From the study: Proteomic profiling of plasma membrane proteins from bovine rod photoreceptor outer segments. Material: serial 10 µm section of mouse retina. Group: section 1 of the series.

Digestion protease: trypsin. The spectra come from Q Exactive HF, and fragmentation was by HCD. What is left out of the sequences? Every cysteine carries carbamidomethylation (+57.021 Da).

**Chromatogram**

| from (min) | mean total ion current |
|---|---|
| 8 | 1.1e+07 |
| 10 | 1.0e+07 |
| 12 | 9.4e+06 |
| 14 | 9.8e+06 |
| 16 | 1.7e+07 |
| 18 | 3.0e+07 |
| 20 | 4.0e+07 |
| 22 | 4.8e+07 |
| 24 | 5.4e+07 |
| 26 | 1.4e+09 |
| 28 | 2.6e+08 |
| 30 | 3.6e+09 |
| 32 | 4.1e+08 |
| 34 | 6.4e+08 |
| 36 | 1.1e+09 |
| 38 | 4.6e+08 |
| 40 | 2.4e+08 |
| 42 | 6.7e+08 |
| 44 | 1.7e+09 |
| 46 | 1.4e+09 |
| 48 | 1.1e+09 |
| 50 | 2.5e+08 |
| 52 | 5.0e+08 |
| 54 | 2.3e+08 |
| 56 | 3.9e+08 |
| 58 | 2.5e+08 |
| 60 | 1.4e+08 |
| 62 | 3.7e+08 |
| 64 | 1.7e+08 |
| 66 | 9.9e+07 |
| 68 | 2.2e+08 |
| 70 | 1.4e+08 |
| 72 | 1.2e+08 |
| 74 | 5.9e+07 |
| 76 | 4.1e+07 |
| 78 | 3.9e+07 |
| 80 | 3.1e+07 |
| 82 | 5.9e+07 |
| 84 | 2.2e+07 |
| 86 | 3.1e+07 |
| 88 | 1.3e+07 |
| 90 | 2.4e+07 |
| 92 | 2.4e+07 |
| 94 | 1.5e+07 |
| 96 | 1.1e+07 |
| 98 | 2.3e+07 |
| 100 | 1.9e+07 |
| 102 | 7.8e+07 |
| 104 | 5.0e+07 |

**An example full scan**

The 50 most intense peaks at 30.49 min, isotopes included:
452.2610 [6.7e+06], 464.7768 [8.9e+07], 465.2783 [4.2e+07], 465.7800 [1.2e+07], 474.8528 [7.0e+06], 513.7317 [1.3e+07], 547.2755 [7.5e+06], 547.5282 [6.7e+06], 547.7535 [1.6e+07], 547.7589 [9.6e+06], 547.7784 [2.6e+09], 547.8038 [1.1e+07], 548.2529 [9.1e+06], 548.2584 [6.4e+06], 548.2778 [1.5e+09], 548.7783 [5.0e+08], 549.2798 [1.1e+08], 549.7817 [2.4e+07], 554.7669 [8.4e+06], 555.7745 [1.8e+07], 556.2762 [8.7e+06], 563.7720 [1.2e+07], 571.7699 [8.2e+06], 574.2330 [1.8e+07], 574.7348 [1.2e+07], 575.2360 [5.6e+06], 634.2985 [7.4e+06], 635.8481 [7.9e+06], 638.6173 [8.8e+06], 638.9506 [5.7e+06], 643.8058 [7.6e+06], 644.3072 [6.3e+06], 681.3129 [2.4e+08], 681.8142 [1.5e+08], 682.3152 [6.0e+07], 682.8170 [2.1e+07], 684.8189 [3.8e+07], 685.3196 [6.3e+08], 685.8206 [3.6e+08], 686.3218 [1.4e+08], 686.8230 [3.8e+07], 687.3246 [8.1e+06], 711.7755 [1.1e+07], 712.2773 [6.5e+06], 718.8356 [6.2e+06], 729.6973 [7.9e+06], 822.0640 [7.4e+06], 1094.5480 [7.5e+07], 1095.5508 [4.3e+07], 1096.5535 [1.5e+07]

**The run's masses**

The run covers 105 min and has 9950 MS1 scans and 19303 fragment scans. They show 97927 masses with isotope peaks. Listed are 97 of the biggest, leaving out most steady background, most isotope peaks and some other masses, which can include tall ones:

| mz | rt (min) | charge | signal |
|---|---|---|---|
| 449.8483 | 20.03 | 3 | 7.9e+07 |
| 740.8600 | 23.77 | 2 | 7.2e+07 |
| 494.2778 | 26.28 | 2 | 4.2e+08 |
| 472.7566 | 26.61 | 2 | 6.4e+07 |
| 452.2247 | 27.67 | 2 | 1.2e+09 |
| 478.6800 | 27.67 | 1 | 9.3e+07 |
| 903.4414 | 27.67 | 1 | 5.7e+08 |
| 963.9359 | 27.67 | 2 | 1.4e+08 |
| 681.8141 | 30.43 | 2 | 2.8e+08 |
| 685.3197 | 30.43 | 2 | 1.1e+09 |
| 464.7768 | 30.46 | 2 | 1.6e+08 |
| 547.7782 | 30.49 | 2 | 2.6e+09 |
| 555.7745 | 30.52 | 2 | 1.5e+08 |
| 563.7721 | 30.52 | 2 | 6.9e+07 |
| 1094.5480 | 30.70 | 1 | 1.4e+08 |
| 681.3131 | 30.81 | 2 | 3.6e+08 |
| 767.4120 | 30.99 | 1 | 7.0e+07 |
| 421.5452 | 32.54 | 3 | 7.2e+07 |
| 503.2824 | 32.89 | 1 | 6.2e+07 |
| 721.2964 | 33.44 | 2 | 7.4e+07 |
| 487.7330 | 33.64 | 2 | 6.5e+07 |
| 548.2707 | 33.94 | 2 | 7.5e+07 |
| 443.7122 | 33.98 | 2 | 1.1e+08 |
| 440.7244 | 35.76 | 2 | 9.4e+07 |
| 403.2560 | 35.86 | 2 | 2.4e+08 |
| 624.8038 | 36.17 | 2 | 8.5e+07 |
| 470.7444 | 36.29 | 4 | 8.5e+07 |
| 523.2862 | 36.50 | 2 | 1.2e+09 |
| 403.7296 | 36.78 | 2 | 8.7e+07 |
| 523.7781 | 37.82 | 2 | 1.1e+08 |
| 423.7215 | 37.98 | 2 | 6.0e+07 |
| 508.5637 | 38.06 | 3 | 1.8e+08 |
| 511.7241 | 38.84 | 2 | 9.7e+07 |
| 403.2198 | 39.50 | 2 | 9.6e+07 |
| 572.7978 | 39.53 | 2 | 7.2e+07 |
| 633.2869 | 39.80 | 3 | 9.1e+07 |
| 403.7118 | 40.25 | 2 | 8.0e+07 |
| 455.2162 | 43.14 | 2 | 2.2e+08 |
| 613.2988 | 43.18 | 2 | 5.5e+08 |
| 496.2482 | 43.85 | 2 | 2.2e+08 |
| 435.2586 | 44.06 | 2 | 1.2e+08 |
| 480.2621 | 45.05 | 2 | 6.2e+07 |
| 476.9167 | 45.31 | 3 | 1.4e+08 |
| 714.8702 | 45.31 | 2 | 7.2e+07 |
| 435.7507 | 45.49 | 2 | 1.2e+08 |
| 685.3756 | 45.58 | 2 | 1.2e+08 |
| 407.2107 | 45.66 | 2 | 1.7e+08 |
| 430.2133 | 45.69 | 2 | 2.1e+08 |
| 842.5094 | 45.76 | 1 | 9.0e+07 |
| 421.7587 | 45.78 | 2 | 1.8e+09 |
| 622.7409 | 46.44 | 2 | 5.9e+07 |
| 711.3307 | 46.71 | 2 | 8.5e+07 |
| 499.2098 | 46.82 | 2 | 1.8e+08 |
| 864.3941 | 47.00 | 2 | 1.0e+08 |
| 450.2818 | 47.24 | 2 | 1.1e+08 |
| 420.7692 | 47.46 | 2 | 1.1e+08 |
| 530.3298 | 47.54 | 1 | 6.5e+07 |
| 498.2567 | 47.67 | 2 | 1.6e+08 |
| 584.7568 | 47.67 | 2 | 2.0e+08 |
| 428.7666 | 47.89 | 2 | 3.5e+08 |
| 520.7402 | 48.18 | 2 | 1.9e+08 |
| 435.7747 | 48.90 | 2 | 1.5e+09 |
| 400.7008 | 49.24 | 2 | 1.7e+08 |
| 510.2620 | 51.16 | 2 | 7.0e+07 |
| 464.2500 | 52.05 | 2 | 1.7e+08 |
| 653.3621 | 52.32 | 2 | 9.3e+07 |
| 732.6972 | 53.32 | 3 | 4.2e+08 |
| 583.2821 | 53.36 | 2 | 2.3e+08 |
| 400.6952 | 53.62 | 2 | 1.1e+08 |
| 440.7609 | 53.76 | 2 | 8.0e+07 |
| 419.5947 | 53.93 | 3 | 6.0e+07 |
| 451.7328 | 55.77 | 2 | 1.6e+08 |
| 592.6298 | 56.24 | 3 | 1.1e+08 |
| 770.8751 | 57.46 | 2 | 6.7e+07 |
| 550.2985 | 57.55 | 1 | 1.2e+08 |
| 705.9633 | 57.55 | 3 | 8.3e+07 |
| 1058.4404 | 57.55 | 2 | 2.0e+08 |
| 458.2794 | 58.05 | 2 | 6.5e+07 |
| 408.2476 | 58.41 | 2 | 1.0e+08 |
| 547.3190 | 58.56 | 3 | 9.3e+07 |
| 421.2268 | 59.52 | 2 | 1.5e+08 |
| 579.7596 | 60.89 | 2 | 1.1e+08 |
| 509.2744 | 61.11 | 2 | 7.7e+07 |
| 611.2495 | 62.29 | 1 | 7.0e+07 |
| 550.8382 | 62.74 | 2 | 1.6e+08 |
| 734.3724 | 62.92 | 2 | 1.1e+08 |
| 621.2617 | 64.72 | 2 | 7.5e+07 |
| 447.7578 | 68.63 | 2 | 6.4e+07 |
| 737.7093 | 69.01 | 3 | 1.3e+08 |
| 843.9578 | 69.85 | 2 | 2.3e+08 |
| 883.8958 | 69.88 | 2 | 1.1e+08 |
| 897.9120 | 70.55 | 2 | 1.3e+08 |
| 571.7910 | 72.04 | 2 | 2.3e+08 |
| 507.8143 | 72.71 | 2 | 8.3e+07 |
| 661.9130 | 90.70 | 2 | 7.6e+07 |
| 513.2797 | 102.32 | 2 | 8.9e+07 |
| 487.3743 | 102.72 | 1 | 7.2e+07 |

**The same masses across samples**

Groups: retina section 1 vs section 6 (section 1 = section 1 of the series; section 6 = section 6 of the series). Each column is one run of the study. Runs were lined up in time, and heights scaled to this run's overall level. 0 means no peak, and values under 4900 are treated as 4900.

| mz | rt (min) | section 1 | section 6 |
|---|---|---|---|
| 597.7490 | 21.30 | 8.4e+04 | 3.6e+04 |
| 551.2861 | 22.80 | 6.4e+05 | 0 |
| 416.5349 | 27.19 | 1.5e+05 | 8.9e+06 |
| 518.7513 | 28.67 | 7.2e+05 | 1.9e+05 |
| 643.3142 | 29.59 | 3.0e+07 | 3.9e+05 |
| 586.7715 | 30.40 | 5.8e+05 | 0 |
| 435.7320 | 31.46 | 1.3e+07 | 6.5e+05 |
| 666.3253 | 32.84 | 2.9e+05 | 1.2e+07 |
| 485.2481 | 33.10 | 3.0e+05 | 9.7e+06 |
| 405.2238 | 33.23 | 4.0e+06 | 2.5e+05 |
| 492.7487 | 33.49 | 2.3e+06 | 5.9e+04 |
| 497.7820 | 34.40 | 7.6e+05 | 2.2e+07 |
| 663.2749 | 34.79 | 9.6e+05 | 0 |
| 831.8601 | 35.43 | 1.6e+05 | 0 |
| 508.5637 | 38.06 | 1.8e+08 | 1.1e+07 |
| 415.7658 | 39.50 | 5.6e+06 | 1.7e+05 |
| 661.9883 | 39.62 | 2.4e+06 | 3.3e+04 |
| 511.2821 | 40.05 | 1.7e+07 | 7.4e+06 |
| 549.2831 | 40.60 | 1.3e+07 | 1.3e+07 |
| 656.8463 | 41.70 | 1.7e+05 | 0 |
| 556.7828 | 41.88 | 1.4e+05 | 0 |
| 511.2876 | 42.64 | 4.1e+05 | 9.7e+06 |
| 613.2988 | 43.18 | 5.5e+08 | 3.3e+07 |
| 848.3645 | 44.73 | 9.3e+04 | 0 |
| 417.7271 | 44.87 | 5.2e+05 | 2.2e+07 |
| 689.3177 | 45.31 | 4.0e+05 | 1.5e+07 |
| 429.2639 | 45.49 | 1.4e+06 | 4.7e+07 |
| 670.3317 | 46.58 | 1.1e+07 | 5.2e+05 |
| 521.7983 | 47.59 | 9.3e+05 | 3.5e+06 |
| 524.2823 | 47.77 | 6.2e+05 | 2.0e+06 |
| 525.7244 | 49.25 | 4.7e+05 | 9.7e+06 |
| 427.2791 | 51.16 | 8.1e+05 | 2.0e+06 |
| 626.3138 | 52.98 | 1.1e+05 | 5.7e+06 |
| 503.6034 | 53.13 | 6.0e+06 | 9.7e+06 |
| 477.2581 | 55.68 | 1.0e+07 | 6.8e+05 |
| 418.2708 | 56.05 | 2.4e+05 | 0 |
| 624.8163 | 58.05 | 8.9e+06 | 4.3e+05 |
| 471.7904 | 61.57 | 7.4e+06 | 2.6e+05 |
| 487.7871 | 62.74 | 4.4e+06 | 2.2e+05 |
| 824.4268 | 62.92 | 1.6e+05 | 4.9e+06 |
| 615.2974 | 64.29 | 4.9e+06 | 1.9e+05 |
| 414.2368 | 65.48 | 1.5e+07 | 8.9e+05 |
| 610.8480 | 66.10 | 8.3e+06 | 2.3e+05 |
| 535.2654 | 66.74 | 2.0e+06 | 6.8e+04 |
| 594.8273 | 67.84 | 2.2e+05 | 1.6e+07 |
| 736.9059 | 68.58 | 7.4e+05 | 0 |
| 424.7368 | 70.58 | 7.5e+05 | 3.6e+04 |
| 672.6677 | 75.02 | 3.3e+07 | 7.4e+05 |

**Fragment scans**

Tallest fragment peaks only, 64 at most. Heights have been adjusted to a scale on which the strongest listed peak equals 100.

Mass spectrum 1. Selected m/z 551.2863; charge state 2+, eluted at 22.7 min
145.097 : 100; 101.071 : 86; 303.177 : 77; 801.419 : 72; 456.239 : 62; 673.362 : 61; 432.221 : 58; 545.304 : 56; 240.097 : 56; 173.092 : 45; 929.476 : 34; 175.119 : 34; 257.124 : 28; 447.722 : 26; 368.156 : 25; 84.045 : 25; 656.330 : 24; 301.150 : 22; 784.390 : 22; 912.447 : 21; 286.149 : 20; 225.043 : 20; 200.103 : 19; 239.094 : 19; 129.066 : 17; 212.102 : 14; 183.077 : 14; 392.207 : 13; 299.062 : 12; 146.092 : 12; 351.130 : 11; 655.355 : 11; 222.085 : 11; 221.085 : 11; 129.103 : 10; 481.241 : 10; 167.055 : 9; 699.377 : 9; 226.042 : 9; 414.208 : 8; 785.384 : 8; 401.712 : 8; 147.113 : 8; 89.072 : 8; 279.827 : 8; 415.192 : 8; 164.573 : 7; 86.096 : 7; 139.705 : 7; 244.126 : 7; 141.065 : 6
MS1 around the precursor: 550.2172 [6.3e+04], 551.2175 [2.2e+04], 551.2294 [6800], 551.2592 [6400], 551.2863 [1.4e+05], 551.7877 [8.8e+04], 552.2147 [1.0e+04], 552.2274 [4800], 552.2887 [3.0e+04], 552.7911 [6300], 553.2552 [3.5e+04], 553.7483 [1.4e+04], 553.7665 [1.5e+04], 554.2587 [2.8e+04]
Putative peptide: TAQQQLEQR
Assignment confidence: almost certain, 99%
Not ruled out: none
Peaks accounted for: 175.12 y1, 303.18 y2, 432.22 y3, 545.30 y4, 673.36 y5, 801.42 y6, 929.48 y7, 173.09 b2, 301.15 b3, 286.15 y2-17, 414.21 y3-18, 415.19 y3-17, 655.36 y5-18, 656.33 y5-17, 784.39 y6-17, 392.21 y6-18^2+, 912.45 y7-17, 456.24 y7-18^2+, 145.10 a2, 200.10 internal-AQ, 257.12 internal-QQ, 84.05 E-18 immonium, 86.10 L/I immonium, 101.07 Q immonium

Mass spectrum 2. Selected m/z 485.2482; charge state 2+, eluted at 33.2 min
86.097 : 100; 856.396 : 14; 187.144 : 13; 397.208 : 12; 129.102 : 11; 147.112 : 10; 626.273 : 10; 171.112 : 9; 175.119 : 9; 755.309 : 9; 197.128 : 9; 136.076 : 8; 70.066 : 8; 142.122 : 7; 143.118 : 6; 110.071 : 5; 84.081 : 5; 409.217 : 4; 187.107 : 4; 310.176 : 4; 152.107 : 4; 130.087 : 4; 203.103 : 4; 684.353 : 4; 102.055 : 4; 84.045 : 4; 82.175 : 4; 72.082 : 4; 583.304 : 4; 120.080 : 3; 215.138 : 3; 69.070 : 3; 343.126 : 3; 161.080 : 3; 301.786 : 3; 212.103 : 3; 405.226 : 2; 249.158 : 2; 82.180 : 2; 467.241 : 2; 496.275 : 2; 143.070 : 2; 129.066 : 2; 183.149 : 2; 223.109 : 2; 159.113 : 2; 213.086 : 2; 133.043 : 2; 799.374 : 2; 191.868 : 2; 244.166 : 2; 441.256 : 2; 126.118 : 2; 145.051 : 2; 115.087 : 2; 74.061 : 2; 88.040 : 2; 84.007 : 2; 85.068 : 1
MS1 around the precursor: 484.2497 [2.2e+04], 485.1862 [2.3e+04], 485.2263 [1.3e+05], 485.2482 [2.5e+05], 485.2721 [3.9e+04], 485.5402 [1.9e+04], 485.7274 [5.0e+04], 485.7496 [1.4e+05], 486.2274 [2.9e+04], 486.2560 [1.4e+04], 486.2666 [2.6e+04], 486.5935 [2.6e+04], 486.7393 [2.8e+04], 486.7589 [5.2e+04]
Putative peptide: IGDTSVSYK
Assignment confidence: almost certain, 99%
Not ruled out: none
Peaks accounted for: 147.11 y1, 310.18 y2, 397.21 y3, 496.28 y4, 583.30 y5, 684.35 y6, 799.37 y7, 856.40 y8, 171.11 b2, 129.10 y1-18, 130.09 y1-17, 143.12 a2, 159.11 internal-SV-28, 187.11 internal-SV, 72.08 V immonium, 74.06 T immonium, 84.08 K-17 immonium, 86.10 L/I immonium, 88.04 D immonium, 136.08 Y immonium

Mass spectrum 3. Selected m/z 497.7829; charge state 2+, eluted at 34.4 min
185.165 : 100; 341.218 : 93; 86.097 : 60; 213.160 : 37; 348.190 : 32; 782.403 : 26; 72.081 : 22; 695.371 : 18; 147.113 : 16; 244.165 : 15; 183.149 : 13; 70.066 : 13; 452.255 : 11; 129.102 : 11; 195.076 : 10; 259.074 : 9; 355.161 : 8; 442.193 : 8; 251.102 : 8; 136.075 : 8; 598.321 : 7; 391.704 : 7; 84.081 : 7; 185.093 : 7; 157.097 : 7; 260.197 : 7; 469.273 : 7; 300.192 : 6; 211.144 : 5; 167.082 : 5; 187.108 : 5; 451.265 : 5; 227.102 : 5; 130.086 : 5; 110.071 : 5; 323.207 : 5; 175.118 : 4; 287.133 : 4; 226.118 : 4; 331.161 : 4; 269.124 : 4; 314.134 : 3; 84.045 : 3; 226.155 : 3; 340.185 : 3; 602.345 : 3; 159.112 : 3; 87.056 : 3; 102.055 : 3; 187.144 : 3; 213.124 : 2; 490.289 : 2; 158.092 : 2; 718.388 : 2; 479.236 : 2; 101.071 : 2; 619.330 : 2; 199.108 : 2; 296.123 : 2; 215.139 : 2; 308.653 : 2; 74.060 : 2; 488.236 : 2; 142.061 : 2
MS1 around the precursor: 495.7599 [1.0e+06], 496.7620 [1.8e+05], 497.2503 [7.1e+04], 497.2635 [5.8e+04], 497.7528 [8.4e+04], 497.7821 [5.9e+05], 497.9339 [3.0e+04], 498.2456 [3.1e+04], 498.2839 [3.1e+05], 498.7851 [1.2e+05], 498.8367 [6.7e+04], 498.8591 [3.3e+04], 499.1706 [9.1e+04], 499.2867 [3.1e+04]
Putative peptide: LVSPEQPPK
Assignment confidence: almost certain, 99%
Not ruled out: none
Peaks accounted for: 147.11 y1, 244.17 y2, 341.22 y3, 469.27 y4, 598.32 y5, 695.37 y6, 348.19 y6^2+, 782.40 y7, 391.70 y7^2+, 213.16 b2, 300.19 b3, 129.10 y1-18, 130.09 y1-17, 226.16 y2-18, 323.21 y3-18, 451.27 y4-18, 452.26 y4-17, 185.17 a2, 157.10 internal-SP-28, 159.11 internal-VS-28, 167.08 internal-SP-18, 185.09 internal-SP, 187.11 internal-VS, 199.11 internal-PE-28, 226.12 internal-QP, 227.10 internal-PE, 296.12 internal-SPE-18, 314.13 internal-SPE, 355.16 internal-PEQ, 442.19 internal-SPEQ, 70.07 P immonium, 72.08 V immonium, 84.05 E-18 immonium, 84.08 K-17 immonium, 86.10 L/I immonium, 101.07 Q immonium, 102.06 E immonium

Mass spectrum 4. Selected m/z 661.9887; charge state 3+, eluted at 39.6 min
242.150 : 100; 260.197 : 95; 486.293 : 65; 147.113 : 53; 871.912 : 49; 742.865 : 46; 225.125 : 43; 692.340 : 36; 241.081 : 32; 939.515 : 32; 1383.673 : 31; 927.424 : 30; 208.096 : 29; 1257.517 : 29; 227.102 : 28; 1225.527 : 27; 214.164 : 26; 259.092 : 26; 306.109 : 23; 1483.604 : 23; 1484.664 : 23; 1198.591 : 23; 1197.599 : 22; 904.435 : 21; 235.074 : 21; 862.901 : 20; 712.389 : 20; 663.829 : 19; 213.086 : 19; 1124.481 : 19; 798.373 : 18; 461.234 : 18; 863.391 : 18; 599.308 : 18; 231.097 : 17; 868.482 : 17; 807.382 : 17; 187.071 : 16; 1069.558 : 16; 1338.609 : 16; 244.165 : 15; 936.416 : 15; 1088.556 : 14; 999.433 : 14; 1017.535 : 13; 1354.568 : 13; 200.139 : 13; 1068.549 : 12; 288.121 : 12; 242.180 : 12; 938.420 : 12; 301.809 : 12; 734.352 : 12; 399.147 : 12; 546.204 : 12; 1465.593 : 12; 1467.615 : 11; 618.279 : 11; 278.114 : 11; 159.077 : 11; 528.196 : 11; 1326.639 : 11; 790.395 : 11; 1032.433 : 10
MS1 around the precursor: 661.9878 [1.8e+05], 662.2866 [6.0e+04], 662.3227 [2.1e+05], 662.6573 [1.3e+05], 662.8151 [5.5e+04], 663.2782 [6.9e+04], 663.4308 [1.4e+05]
Putative peptide: LQEETGEEEARPEPELK
Assignment confidence: almost certain, 99%
Not ruled out: none
Peaks accounted for: 147.11 y1, 260.20 y2, 486.29 y4, 712.39 y6, 868.48 y7, 939.52 y8, 1068.55 y9, 1197.60 y10, 599.31 y10^2+, 1326.64 y11, 663.83 y11^2+, 1383.67 y12, 692.34 y12^2+, 742.87 y13^2+, 807.38 y14^2+, 871.91 y15^2+, 242.15 b2, 798.37 b14^2+, 734.35 y13-17^2+, 863.39 y15-17^2+, 927.42 y16-17^2+, 225.13 b2-17, 159.08 internal-TG, 187.07 internal-GE, 213.09 internal-ET-18, 227.10 internal-PE, 231.10 internal-ET, 241.08 internal-EE-18, 259.09 internal-EE, 1069.56 y9 M+1

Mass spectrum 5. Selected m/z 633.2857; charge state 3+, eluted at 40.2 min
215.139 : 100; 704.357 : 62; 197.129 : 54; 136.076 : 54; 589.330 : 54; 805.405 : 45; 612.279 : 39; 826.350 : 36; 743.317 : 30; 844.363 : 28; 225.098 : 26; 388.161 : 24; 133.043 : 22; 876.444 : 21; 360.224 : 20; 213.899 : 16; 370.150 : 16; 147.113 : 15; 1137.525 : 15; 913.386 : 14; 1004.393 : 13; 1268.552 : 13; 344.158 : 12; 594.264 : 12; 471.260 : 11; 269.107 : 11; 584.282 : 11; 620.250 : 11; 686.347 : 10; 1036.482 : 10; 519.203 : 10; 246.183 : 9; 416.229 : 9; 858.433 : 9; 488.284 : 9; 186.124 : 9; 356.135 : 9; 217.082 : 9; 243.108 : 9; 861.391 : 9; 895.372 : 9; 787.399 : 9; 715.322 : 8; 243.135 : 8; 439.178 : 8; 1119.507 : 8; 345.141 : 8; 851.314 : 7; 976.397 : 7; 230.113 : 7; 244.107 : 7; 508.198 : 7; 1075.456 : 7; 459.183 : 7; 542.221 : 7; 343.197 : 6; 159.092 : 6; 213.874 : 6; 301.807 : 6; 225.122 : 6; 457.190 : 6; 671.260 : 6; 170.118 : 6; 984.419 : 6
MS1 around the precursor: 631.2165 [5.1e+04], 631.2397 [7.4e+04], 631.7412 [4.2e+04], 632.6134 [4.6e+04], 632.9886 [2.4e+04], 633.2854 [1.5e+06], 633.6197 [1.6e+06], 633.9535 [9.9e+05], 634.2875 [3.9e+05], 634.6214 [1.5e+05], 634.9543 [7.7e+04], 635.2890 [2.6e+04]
Putative peptide: EIYSHMTCATDTQNVK
Assignment confidence: almost certain, 99%
Not ruled out: none
Peaks accounted for: 147.11 y1, 246.18 y2, 360.22 y3, 488.28 y4, 589.33 y5, 704.36 y6, 805.41 y7, 876.44 y8, 1036.48 y9, 1137.53 y10, 1268.55 y11, 243.14 b2, 343.20 y3-17, 471.26 y4-17, 686.35 y6-18, 787.40 y7-18, 858.43 y8-18, 1119.51 y10-18, 225.12 b2-18, 612.28 b5-18, 743.32 b6-18, 844.36 b7-18, 1004.39 b8-18, 215.14 a2, 217.08 internal-TD, 225.10 internal-SH, 230.11 internal-TQ, 243.11 internal-QN, 269.11 internal-HM, 344.16 internal-TQN, 345.14 internal-DTQ, 370.15 internal-YSH-18, 388.16 internal-YSH, 457.19 internal-SHMT, 459.18 internal-DTQN, 519.20 internal-YSHM, 133.04 C(cam) immonium, 136.08 Y immonium

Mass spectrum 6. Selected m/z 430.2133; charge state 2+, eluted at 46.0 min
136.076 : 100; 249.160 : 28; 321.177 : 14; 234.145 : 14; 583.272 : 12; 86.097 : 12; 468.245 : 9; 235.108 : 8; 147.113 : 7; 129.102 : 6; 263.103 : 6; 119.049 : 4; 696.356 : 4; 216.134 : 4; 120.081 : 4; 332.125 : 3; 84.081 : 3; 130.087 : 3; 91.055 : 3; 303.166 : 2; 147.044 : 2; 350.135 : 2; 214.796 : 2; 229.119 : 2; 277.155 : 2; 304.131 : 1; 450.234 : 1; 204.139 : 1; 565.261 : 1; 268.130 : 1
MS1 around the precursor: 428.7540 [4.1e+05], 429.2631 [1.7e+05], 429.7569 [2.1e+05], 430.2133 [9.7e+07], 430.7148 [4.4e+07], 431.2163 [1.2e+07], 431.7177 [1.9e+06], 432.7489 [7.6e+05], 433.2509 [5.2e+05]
Putative peptide: YLDFSSK
Assignment confidence: almost certain, 99%
Not ruled out: none
Peaks accounted for: 147.11 y1, 234.15 y2, 321.18 y3, 468.25 y4, 583.27 y5, 696.36 y6, 277.16 b2, 129.10 y1-18, 130.09 y1-17, 216.13 y2-18, 303.17 y3-18, 450.23 y4-18, 565.26 y5-18, 249.16 a2, 229.12 internal-LD, 235.11 internal-FS, 263.10 internal-DF, 332.13 internal-DFS-18, 350.14 internal-DFS, 84.08 K-17 immonium, 86.10 L/I immonium, 120.08 F immonium, 136.08 Y immonium

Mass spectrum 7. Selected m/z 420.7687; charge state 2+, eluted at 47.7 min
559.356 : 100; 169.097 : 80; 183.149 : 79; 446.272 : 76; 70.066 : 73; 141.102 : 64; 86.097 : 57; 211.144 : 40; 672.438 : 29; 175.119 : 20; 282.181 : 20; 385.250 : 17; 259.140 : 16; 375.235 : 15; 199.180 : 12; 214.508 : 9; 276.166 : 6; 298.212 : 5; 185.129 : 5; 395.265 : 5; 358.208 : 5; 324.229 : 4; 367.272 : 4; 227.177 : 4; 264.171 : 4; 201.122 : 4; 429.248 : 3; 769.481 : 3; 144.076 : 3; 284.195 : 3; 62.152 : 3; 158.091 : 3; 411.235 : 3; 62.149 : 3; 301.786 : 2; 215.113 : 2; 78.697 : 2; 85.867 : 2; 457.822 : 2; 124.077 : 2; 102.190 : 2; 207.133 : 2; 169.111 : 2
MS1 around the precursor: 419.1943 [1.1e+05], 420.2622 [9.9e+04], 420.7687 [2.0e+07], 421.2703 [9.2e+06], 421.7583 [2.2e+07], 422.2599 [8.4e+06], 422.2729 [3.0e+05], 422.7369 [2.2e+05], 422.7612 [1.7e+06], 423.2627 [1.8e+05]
Putative peptide: APIIAVTR
Assignment confidence: almost certain, 99%
Not ruled out: none
Peaks accounted for: 175.12 y1, 276.17 y2, 375.24 y3, 446.27 y4, 559.36 y5, 672.44 y6, 385.25 y7^2+, 169.10 b2, 282.18 b3, 395.27 b4, 158.09 y1-17, 259.14 y2-17, 358.21 y3-17, 429.25 y4-17, 264.17 b3-18, 141.10 a2, 367.27 a4, 183.15 internal-PI-28, 185.13 internal-IA, 199.18 internal-II-28, 201.12 internal-VT, 211.14 internal-PI, 227.18 internal-II, 284.20 internal-IAV, 298.21 internal-IIA, 324.23 internal-PII, 70.07 P immonium, 86.10 L/I immonium

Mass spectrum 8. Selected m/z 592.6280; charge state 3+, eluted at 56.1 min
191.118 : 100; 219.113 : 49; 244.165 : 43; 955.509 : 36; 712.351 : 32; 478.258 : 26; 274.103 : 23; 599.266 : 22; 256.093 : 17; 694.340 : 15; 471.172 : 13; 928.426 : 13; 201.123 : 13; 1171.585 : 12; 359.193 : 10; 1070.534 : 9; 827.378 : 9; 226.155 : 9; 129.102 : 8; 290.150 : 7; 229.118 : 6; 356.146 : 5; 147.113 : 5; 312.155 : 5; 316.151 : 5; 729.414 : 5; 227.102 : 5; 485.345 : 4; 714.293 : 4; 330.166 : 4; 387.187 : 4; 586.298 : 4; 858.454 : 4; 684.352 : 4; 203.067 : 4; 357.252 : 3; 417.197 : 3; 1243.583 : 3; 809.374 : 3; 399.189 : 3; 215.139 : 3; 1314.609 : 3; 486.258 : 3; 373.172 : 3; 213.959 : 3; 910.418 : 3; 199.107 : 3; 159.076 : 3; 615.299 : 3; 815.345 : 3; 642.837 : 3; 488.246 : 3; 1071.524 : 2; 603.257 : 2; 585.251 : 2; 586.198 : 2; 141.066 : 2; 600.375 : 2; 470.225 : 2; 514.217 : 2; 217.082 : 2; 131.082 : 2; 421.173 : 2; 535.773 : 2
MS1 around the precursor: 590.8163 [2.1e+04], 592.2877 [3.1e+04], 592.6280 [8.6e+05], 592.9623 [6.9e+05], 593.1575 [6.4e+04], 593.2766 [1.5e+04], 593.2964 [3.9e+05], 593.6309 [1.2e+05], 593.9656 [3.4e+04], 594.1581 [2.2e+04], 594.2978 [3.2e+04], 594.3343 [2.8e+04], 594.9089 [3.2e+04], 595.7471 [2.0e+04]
Putative peptide: AFASDITDPEEDKIPK
Assignment confidence: almost certain, 99%
Not ruled out: none
Peaks accounted for: 147.11 y1, 244.17 y2, 357.25 y3, 485.35 y4, 600.38 y5, 729.41 y6, 858.45 y7, 955.51 y8, 478.26 y8^2+, 1070.53 y9, 535.77 y9^2+, 1171.59 y10, 586.30 y10^2+, 642.84 y11^2+, 219.11 b2, 290.15 b3, 129.10 y1-18, 226.16 y2-18, 191.12 a2, 131.08 internal-AS-28, 141.07 internal-AS-18, 159.08 internal-AS, 199.11 internal-PE-28, 201.12 internal-DI-28, 203.07 internal-SD, 215.14 internal-IT, 217.08 internal-TD, 227.10 internal-PE, 229.12 internal-DI, 256.09 internal-ASD-18, 274.10 internal-ASD, 312.16 internal-DIT-18, 316.15 internal-SDI, 330.17 internal-DIT, 356.15 internal-PEE, 373.17 internal-EDK, 387.19 internal-ASDI, 417.20 internal-SDIT, 421.17 internal-FASD, 471.17 internal-DPEE, 486.26 internal-EDKI, 599.27 internal-PEEDK, 712.35 internal-PEEDKI

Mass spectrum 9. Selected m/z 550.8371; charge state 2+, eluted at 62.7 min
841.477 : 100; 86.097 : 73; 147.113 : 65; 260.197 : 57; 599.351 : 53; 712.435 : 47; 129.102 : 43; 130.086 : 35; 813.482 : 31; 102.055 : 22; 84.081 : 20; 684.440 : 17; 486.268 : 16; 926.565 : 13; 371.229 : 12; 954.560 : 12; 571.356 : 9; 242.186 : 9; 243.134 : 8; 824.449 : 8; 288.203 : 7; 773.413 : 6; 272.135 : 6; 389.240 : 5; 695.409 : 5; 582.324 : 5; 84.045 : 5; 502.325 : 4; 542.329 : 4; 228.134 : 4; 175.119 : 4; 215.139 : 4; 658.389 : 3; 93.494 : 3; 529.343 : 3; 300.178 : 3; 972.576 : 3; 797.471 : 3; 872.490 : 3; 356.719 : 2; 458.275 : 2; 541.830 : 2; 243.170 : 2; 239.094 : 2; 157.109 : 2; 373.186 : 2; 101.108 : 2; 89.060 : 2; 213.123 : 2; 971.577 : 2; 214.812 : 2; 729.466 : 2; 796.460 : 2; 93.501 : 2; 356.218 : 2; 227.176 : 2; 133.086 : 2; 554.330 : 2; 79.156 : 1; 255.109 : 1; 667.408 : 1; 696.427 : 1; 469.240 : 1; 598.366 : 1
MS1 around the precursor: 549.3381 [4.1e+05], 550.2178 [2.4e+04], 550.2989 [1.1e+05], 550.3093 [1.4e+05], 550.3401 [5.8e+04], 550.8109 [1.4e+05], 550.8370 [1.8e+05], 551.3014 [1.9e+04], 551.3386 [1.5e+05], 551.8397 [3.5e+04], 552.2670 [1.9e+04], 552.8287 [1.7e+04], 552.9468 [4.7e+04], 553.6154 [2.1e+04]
Putative peptide: SRLELLELK
Assignment confidence: highly likely, 95%
Not ruled out: none
Peaks accounted for: 147.11 y1, 260.20 y2, 389.24 y3, 502.33 y4, 486.27 b4, 599.35 b5, 300.18 b5^2+, 712.44 b6, 356.72 b6^2+, 841.48 b7, 954.56 b8, 129.10 y1-18, 130.09 y1-17, 242.19 y2-18, 243.17 y2-17, 371.23 y3-18, 469.24 b4-17, 582.32 b5-17, 695.41 b6-17, 824.45 b7-17, 458.28 a4, 571.36 a5, 684.44 a6, 813.48 a7, 926.57 a8, 541.83 parent-18^2+, 542.33 parent-17^2+, 215.14 internal-LE-28, 227.18 internal-LL, 243.13 internal-LE, 356.22 internal-LEL, 84.05 E-18 immonium, 84.08 K-17 immonium, 86.10 L/I immonium, 101.11 K immonium, 102.06 E immonium

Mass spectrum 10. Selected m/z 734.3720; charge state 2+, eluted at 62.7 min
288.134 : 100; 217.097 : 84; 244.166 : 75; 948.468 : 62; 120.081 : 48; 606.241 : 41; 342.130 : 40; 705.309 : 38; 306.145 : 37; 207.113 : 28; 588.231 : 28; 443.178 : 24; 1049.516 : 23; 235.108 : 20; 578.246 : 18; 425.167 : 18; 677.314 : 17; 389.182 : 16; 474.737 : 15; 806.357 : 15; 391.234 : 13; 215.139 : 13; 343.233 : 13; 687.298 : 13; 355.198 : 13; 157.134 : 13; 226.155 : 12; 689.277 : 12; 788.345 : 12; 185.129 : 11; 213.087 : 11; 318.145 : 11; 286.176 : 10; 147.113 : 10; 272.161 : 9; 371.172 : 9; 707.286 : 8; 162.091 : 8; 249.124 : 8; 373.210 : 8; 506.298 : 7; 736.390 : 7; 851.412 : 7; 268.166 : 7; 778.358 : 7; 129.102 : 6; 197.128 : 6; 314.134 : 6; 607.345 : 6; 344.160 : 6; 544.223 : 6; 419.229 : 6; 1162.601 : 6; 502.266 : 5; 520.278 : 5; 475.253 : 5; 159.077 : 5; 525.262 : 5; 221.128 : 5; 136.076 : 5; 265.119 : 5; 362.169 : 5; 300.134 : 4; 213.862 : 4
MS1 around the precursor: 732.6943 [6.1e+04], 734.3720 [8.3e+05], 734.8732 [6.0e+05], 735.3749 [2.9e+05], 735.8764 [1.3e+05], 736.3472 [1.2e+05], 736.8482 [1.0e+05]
Putative peptide: FSALTPDETYVPK
Assignment confidence: almost certain, 99%
Not ruled out: none
Peaks accounted for: 147.11 y1, 244.17 y2, 343.23 y3, 506.30 y4, 607.35 y5, 736.39 y6, 851.41 y7, 948.47 y8, 474.74 y8^2+, 1049.52 y9, 525.26 y9^2+, 1162.60 y10, 235.11 b2, 306.15 b3, 419.23 b4, 520.28 b5, 129.10 y1-18, 226.16 y2-18, 217.10 b2-18, 288.13 b3-18, 502.27 b5-18, 207.11 a2, 391.23 a4, 157.13 internal-AL-28, 159.08 internal-SA, 185.13 internal-AL, 197.13 internal-VP, 213.09 internal-PD, 215.14 internal-LT, 265.12 internal-TY, 268.17 internal-ALT-18, 272.16 internal-SAL, 286.18 internal-ALT, 314.13 internal-TPD, 342.13 internal-PDE, 373.21 internal-SALT, 443.18 internal-TPDE, 606.24 internal-PDETY, 705.31 internal-PDETYV, 120.08 F immonium, 136.08 Y immonium

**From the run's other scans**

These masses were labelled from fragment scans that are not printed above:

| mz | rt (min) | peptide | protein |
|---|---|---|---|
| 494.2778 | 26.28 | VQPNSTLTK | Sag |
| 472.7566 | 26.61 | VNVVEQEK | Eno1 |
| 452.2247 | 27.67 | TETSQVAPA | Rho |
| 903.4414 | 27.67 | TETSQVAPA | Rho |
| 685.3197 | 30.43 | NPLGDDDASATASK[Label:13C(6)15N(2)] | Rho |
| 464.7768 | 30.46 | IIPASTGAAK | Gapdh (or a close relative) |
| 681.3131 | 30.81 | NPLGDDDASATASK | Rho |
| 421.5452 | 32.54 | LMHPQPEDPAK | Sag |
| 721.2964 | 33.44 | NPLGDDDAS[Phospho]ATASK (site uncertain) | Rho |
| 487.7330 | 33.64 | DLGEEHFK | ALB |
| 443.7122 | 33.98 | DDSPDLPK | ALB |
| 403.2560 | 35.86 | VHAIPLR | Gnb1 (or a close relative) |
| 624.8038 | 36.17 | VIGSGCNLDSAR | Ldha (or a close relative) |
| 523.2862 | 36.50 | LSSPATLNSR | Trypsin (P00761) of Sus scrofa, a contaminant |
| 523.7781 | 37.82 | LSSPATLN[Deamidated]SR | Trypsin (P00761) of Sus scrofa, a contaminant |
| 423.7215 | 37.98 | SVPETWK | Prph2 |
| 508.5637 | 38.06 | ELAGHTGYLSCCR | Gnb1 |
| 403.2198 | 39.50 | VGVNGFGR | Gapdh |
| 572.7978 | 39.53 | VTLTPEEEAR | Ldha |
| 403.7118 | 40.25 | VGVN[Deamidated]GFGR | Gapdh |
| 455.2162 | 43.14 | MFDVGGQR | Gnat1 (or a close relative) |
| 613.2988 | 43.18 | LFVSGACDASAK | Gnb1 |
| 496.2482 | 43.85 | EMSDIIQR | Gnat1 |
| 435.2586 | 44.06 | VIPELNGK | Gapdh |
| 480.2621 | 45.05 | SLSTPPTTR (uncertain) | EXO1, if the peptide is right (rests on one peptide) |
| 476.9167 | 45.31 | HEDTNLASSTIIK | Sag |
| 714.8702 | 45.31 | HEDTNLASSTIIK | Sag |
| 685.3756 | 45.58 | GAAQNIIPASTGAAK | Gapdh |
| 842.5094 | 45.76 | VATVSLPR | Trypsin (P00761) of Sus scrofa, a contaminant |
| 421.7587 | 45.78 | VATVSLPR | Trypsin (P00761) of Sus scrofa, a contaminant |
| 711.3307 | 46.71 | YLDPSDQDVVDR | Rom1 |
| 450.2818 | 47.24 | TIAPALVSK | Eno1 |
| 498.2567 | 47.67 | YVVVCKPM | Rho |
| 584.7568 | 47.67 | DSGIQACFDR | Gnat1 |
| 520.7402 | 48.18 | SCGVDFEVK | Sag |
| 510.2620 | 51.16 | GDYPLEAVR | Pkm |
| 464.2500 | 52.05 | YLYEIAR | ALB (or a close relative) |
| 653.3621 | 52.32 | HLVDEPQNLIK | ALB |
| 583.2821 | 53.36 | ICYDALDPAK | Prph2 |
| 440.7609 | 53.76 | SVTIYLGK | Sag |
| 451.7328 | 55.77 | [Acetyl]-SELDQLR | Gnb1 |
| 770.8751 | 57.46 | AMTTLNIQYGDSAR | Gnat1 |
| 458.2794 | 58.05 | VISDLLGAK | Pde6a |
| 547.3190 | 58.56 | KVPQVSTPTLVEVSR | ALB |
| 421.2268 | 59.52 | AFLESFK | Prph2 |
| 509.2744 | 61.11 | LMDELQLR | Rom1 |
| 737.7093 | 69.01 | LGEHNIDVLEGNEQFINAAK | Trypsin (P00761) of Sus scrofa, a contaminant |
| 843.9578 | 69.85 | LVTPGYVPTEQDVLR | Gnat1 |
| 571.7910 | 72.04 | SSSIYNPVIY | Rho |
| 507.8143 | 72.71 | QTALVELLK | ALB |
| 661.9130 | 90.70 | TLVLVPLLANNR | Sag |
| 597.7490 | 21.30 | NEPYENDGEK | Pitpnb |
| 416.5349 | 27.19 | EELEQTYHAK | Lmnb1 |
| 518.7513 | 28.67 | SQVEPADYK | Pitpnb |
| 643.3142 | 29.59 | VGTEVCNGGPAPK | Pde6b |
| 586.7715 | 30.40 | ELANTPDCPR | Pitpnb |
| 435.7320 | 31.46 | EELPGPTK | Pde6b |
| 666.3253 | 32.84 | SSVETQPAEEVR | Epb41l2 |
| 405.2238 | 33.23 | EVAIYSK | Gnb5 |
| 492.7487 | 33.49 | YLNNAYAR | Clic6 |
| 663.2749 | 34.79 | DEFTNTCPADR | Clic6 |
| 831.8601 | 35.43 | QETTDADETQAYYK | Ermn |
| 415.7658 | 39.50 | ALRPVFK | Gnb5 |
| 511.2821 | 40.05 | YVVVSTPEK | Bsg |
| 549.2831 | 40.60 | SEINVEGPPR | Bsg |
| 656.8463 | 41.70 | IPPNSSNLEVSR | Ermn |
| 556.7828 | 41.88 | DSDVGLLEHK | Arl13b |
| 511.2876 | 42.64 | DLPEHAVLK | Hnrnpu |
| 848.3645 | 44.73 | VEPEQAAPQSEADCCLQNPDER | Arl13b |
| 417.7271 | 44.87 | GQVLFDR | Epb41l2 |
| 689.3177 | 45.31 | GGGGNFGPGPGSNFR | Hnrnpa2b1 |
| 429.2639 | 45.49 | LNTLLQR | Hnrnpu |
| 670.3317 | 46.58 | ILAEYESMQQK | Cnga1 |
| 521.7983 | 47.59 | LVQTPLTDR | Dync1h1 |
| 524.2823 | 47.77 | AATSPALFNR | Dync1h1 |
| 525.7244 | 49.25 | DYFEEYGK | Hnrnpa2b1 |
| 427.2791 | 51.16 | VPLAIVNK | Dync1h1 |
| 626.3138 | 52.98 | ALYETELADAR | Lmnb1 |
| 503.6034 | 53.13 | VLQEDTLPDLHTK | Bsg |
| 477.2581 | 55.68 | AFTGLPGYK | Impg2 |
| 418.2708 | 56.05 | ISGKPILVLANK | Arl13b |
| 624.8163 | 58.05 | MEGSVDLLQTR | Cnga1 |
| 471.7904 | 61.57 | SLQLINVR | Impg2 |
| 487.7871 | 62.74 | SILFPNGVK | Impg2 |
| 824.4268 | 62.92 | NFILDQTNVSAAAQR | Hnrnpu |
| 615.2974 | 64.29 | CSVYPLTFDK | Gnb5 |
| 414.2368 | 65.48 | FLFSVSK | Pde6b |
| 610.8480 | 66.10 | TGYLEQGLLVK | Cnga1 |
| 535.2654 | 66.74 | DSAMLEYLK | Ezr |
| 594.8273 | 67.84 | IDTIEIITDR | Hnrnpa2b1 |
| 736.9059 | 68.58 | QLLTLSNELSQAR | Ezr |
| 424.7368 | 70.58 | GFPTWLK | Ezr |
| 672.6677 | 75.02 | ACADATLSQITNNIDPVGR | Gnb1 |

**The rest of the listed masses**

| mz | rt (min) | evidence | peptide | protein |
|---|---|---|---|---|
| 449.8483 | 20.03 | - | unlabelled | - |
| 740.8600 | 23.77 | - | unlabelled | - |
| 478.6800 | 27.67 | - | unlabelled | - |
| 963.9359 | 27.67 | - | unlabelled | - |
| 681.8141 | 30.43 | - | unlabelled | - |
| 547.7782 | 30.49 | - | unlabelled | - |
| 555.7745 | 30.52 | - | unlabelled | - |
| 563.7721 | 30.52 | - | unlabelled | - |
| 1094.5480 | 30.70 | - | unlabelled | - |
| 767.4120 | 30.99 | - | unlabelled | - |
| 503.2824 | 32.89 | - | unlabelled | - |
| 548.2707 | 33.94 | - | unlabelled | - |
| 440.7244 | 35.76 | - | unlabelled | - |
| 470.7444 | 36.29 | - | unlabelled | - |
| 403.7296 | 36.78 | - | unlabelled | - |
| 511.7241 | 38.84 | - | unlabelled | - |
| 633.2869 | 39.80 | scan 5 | EIYSHMTCATDTQNVK | Gnat1 (or a close relative) |
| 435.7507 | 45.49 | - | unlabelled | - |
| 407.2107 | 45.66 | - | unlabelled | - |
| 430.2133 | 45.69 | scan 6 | YLDFSSK | Prph2 |
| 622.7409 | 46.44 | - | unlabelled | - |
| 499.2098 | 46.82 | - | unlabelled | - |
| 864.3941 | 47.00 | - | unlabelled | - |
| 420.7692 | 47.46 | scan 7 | APIIAVTR | Pkm |
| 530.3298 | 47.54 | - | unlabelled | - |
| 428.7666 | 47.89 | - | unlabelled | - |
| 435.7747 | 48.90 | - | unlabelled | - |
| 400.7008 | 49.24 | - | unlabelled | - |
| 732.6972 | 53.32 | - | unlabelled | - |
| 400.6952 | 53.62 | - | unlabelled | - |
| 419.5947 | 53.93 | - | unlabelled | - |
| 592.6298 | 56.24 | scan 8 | AFASDITDPEEDKIPK | Sag |
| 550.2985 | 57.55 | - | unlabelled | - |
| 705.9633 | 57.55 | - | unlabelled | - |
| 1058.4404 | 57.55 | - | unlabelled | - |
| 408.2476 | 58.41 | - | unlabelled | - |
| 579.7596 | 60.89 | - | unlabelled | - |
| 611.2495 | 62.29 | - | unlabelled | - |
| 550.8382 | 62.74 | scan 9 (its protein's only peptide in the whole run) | SRLELLELK | Sh3d21 (rests on one peptide) |
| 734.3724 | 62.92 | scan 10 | FSALTPDETYVPK | ALB |
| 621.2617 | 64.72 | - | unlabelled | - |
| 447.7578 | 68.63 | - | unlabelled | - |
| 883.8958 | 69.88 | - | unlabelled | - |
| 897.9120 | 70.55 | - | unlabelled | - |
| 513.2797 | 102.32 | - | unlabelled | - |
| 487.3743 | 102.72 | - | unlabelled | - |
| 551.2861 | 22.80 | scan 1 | TAQQQLEQR | Ermn |
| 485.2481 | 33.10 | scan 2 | IGDTSVSYK | Lmnb1 |
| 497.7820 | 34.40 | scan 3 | LVSPEQPPK | Epb41l2 |
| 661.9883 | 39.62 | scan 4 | LQEETGEEEARPEPELK | Clic6 |

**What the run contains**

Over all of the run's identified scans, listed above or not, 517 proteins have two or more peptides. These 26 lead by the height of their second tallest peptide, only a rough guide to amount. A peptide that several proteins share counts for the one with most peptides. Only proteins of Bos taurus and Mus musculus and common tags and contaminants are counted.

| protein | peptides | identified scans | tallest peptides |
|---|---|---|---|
| Trypsin (P00761, Sus scrofa), a common contaminant | 27 | 224 | 1.8e+09 1.2e+09 1.3e+08 |
| Rhodopsin (Rho, P15409) | 29 | 252 | 1.2e+09 1.1e+09 2.3e+08 |
| Guanine nucleotide-binding protein G(I)/G(S)/G(T) subunit beta-1 (Gnb1, P62874) | 54 | 186 | 5.7e+08 5.5e+08 2.4e+08 |
| Guanine nucleotide-binding protein G(t) subunit alpha-1 (Gnat1, P20612) | 55 | 467 | 5.0e+08 2.3e+08 2.2e+08 |
| Peripherin-2 (Prph2, P15499) | 16 | 73 | 2.3e+08 2.1e+08 1.5e+08 |
| S-arrestin (Sag, P20443) | 57 | 215 | 4.2e+08 1.9e+08 1.4e+08 |
| Albumin (ALB, P02769, Bos taurus) | 76 | 267 | 3.3e+08 1.7e+08 1.1e+08 |
| Glyceraldehyde-3-phosphate dehydrogenase (Gapdh, P16858) | 29 | 155 | 1.6e+08 1.2e+08 1.2e+08 |
| Rod outer segment membrane protein 1 (Rom1, P32958) | 15 | 75 | 8.5e+07 7.7e+07 3.6e+07 |
| L-lactate dehydrogenase A chain (Ldha, P06151) | 15 | 43 | 8.5e+07 7.2e+07 2.7e+07 |
| Pyruvate kinase PKM (Pkm, P52480) | 46 | 131 | 1.1e+08 7.0e+07 5.8e+07 |
| Alpha-enolase (Eno1, P17182) | 28 | 97 | 1.1e+08 6.9e+07 6.4e+07 |
| Rod cGMP-specific 3',5'-cyclic phosphodiesterase subunit beta (Pde6b, P23440) | 62 | 245 | 5.6e+07 4.8e+07 4.0e+07 |
| Rhodopsin kinase GRK1 (Grk1, Q9WVL4) | 25 | 117 | 4.1e+07 3.2e+07 2.1e+07 |
| Rod cGMP-specific 3',5'-cyclic phosphodiesterase subunit alpha (Pde6a, P27664) | 35 | 133 | 6.5e+07 3.0e+07 2.5e+07 |
| Regulator of G-protein signaling 9 (Rgs9, O54828) | 22 | 56 | 4.1e+07 3.0e+07 1.8e+07 |
| Fructose-bisphosphate aldolase A (Aldoa, P05064) | 24 | 48 | 3.3e+07 2.5e+07 2.1e+07 |
| Malate dehydrogenase, cytoplasmic (Mdh1, P14152) | 10 | 18 | 2.3e+07 2.0e+07 1.1e+07 |
| Retinal-specific phospholipid-transporting ATPase ABCA4 (Abca4, O35600) | 55 | 102 | 2.6e+07 1.9e+07 1.6e+07 |
| Actin, cytoplasmic 2 (Actg1, P63260) (or a close relative) | 15 | 63 | 2.2e+07 1.9e+07 1.0e+07 |
| Phosphoglycerate kinase 1 (Pgk1, P09411) | 27 | 61 | 1.9e+07 1.8e+07 1.7e+07 |
| Isoform 3 of Transmembrane protein 237 (Tmem237, Q3V0J1-3) | 5 | 11 | 2.1e+07 1.6e+07 4.5e+06 |
| Keratin, type II cytoskeletal 1 (KRT1, P04264, Homo sapiens), a common contaminant | 28 | 49 | 4.7e+07 1.4e+07 1.1e+07 |
| Triosephosphate isomerase (Tpi1, P17751) | 13 | 30 | 1.5e+07 1.4e+07 1.3e+07 |
| Basigin (Bsg, P18572) | 8 | 12 | 1.7e+07 1.3e+07 7.1e+06 |
| Histone H1.2 (H1-2, P15864) | 5 | 10 | 1.7e+07 1.3e+07 1.1e+07 |

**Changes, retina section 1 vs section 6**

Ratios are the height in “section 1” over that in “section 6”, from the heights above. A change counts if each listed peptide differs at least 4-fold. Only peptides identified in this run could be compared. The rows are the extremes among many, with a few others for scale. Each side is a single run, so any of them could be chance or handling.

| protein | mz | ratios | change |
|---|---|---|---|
| Chloride intracellular channel protein 6 (Clic6, Q8BHB9) | 661.9883, 492.7487, 663.2749 | 73, 39, over 200 | more in section 1 |
| Ermin (Ermn, Q5EBJ4) | 551.2861, 656.8463, 831.8601 | over 130, over 35, over 33 | more in section 1, not detected in section 6 |
| Ezrin (Ezr, P26040) | 535.2654, 424.7368, 736.9059 | 29, 21, over 150 | more in section 1 |
| ADP-ribosylation factor-like protein 13B (Arl13b, Q640N2) | 418.2708, 556.7828, 848.3645 | over 49, over 29, over 19 | more in section 1, not detected in section 6 |
| Guanine nucleotide-binding protein subunit beta-5 (Gnb5, P62881) | 415.7658, 615.2974, 405.2238 | 33, 26, 16 | more in section 1 |
| Cyclic nucleotide-gated channel alpha-1 (Cnga1, P29974) | 670.3317, 624.8163, 610.8480 | 21, 21, 36 | more in section 1 |
| Rod cGMP-specific 3',5'-cyclic phosphodiesterase subunit beta (Pde6b, P23440) | 643.3142, 414.2368, 435.7320 | 77, 17, 20 | more in section 1 |
| Interphotoreceptor matrix proteoglycan 2 (Impg2, Q80XH2) | 477.2581, 471.7904, 487.7871 | 15, 28, 20 | more in section 1 |
| Guanine nucleotide-binding protein G(I)/G(S)/G(T) subunit beta-1 (Gnb1, P62874) | 613.2988, 508.5637, 672.6677 | 17, 16, 45 | more in section 1 |
| Phosphatidylinositol transfer protein beta isoform (Pitpnb, P53811) | 518.7513, 586.7715, 597.7490 | 3.8, over 120, 2.3 | not clearly different |
| Basigin (Bsg, P18572) | 511.2821, 549.2831, 503.6034 | 2.3, 1, 0.62 | not clearly different |
| Cytoplasmic dynein 1 heavy chain 1 (Dync1h1, Q9JHU4) | 521.7983, 427.2791, 524.2823 | 0.27, 0.41, 0.31 | not clearly different |
| Heterogeneous nuclear ribonucleoprotein U (Hnrnpu, Q8VEK3) | 429.2639, 511.2876, 824.4268 | 0.03, 0.042, 0.033 | less in section 1 |
| Heterogeneous nuclear ribonucleoproteins A2/B1 (Hnrnpa2b1, O88569) | 525.7244, 689.3177, 594.8273 | 0.048, 0.027, 0.014 | less in section 1 |
| Band 4.1-like protein 2 (Epb41l2, O70318) | 497.7820, 417.7271, 666.3253 | 0.035, 0.024, 0.024 | less in section 1 |
| Lamin-B1 (Lmnb1, P14733) | 485.2481, 416.5349, 626.3138 | 0.031, 0.017, 0.019 | less in section 1 |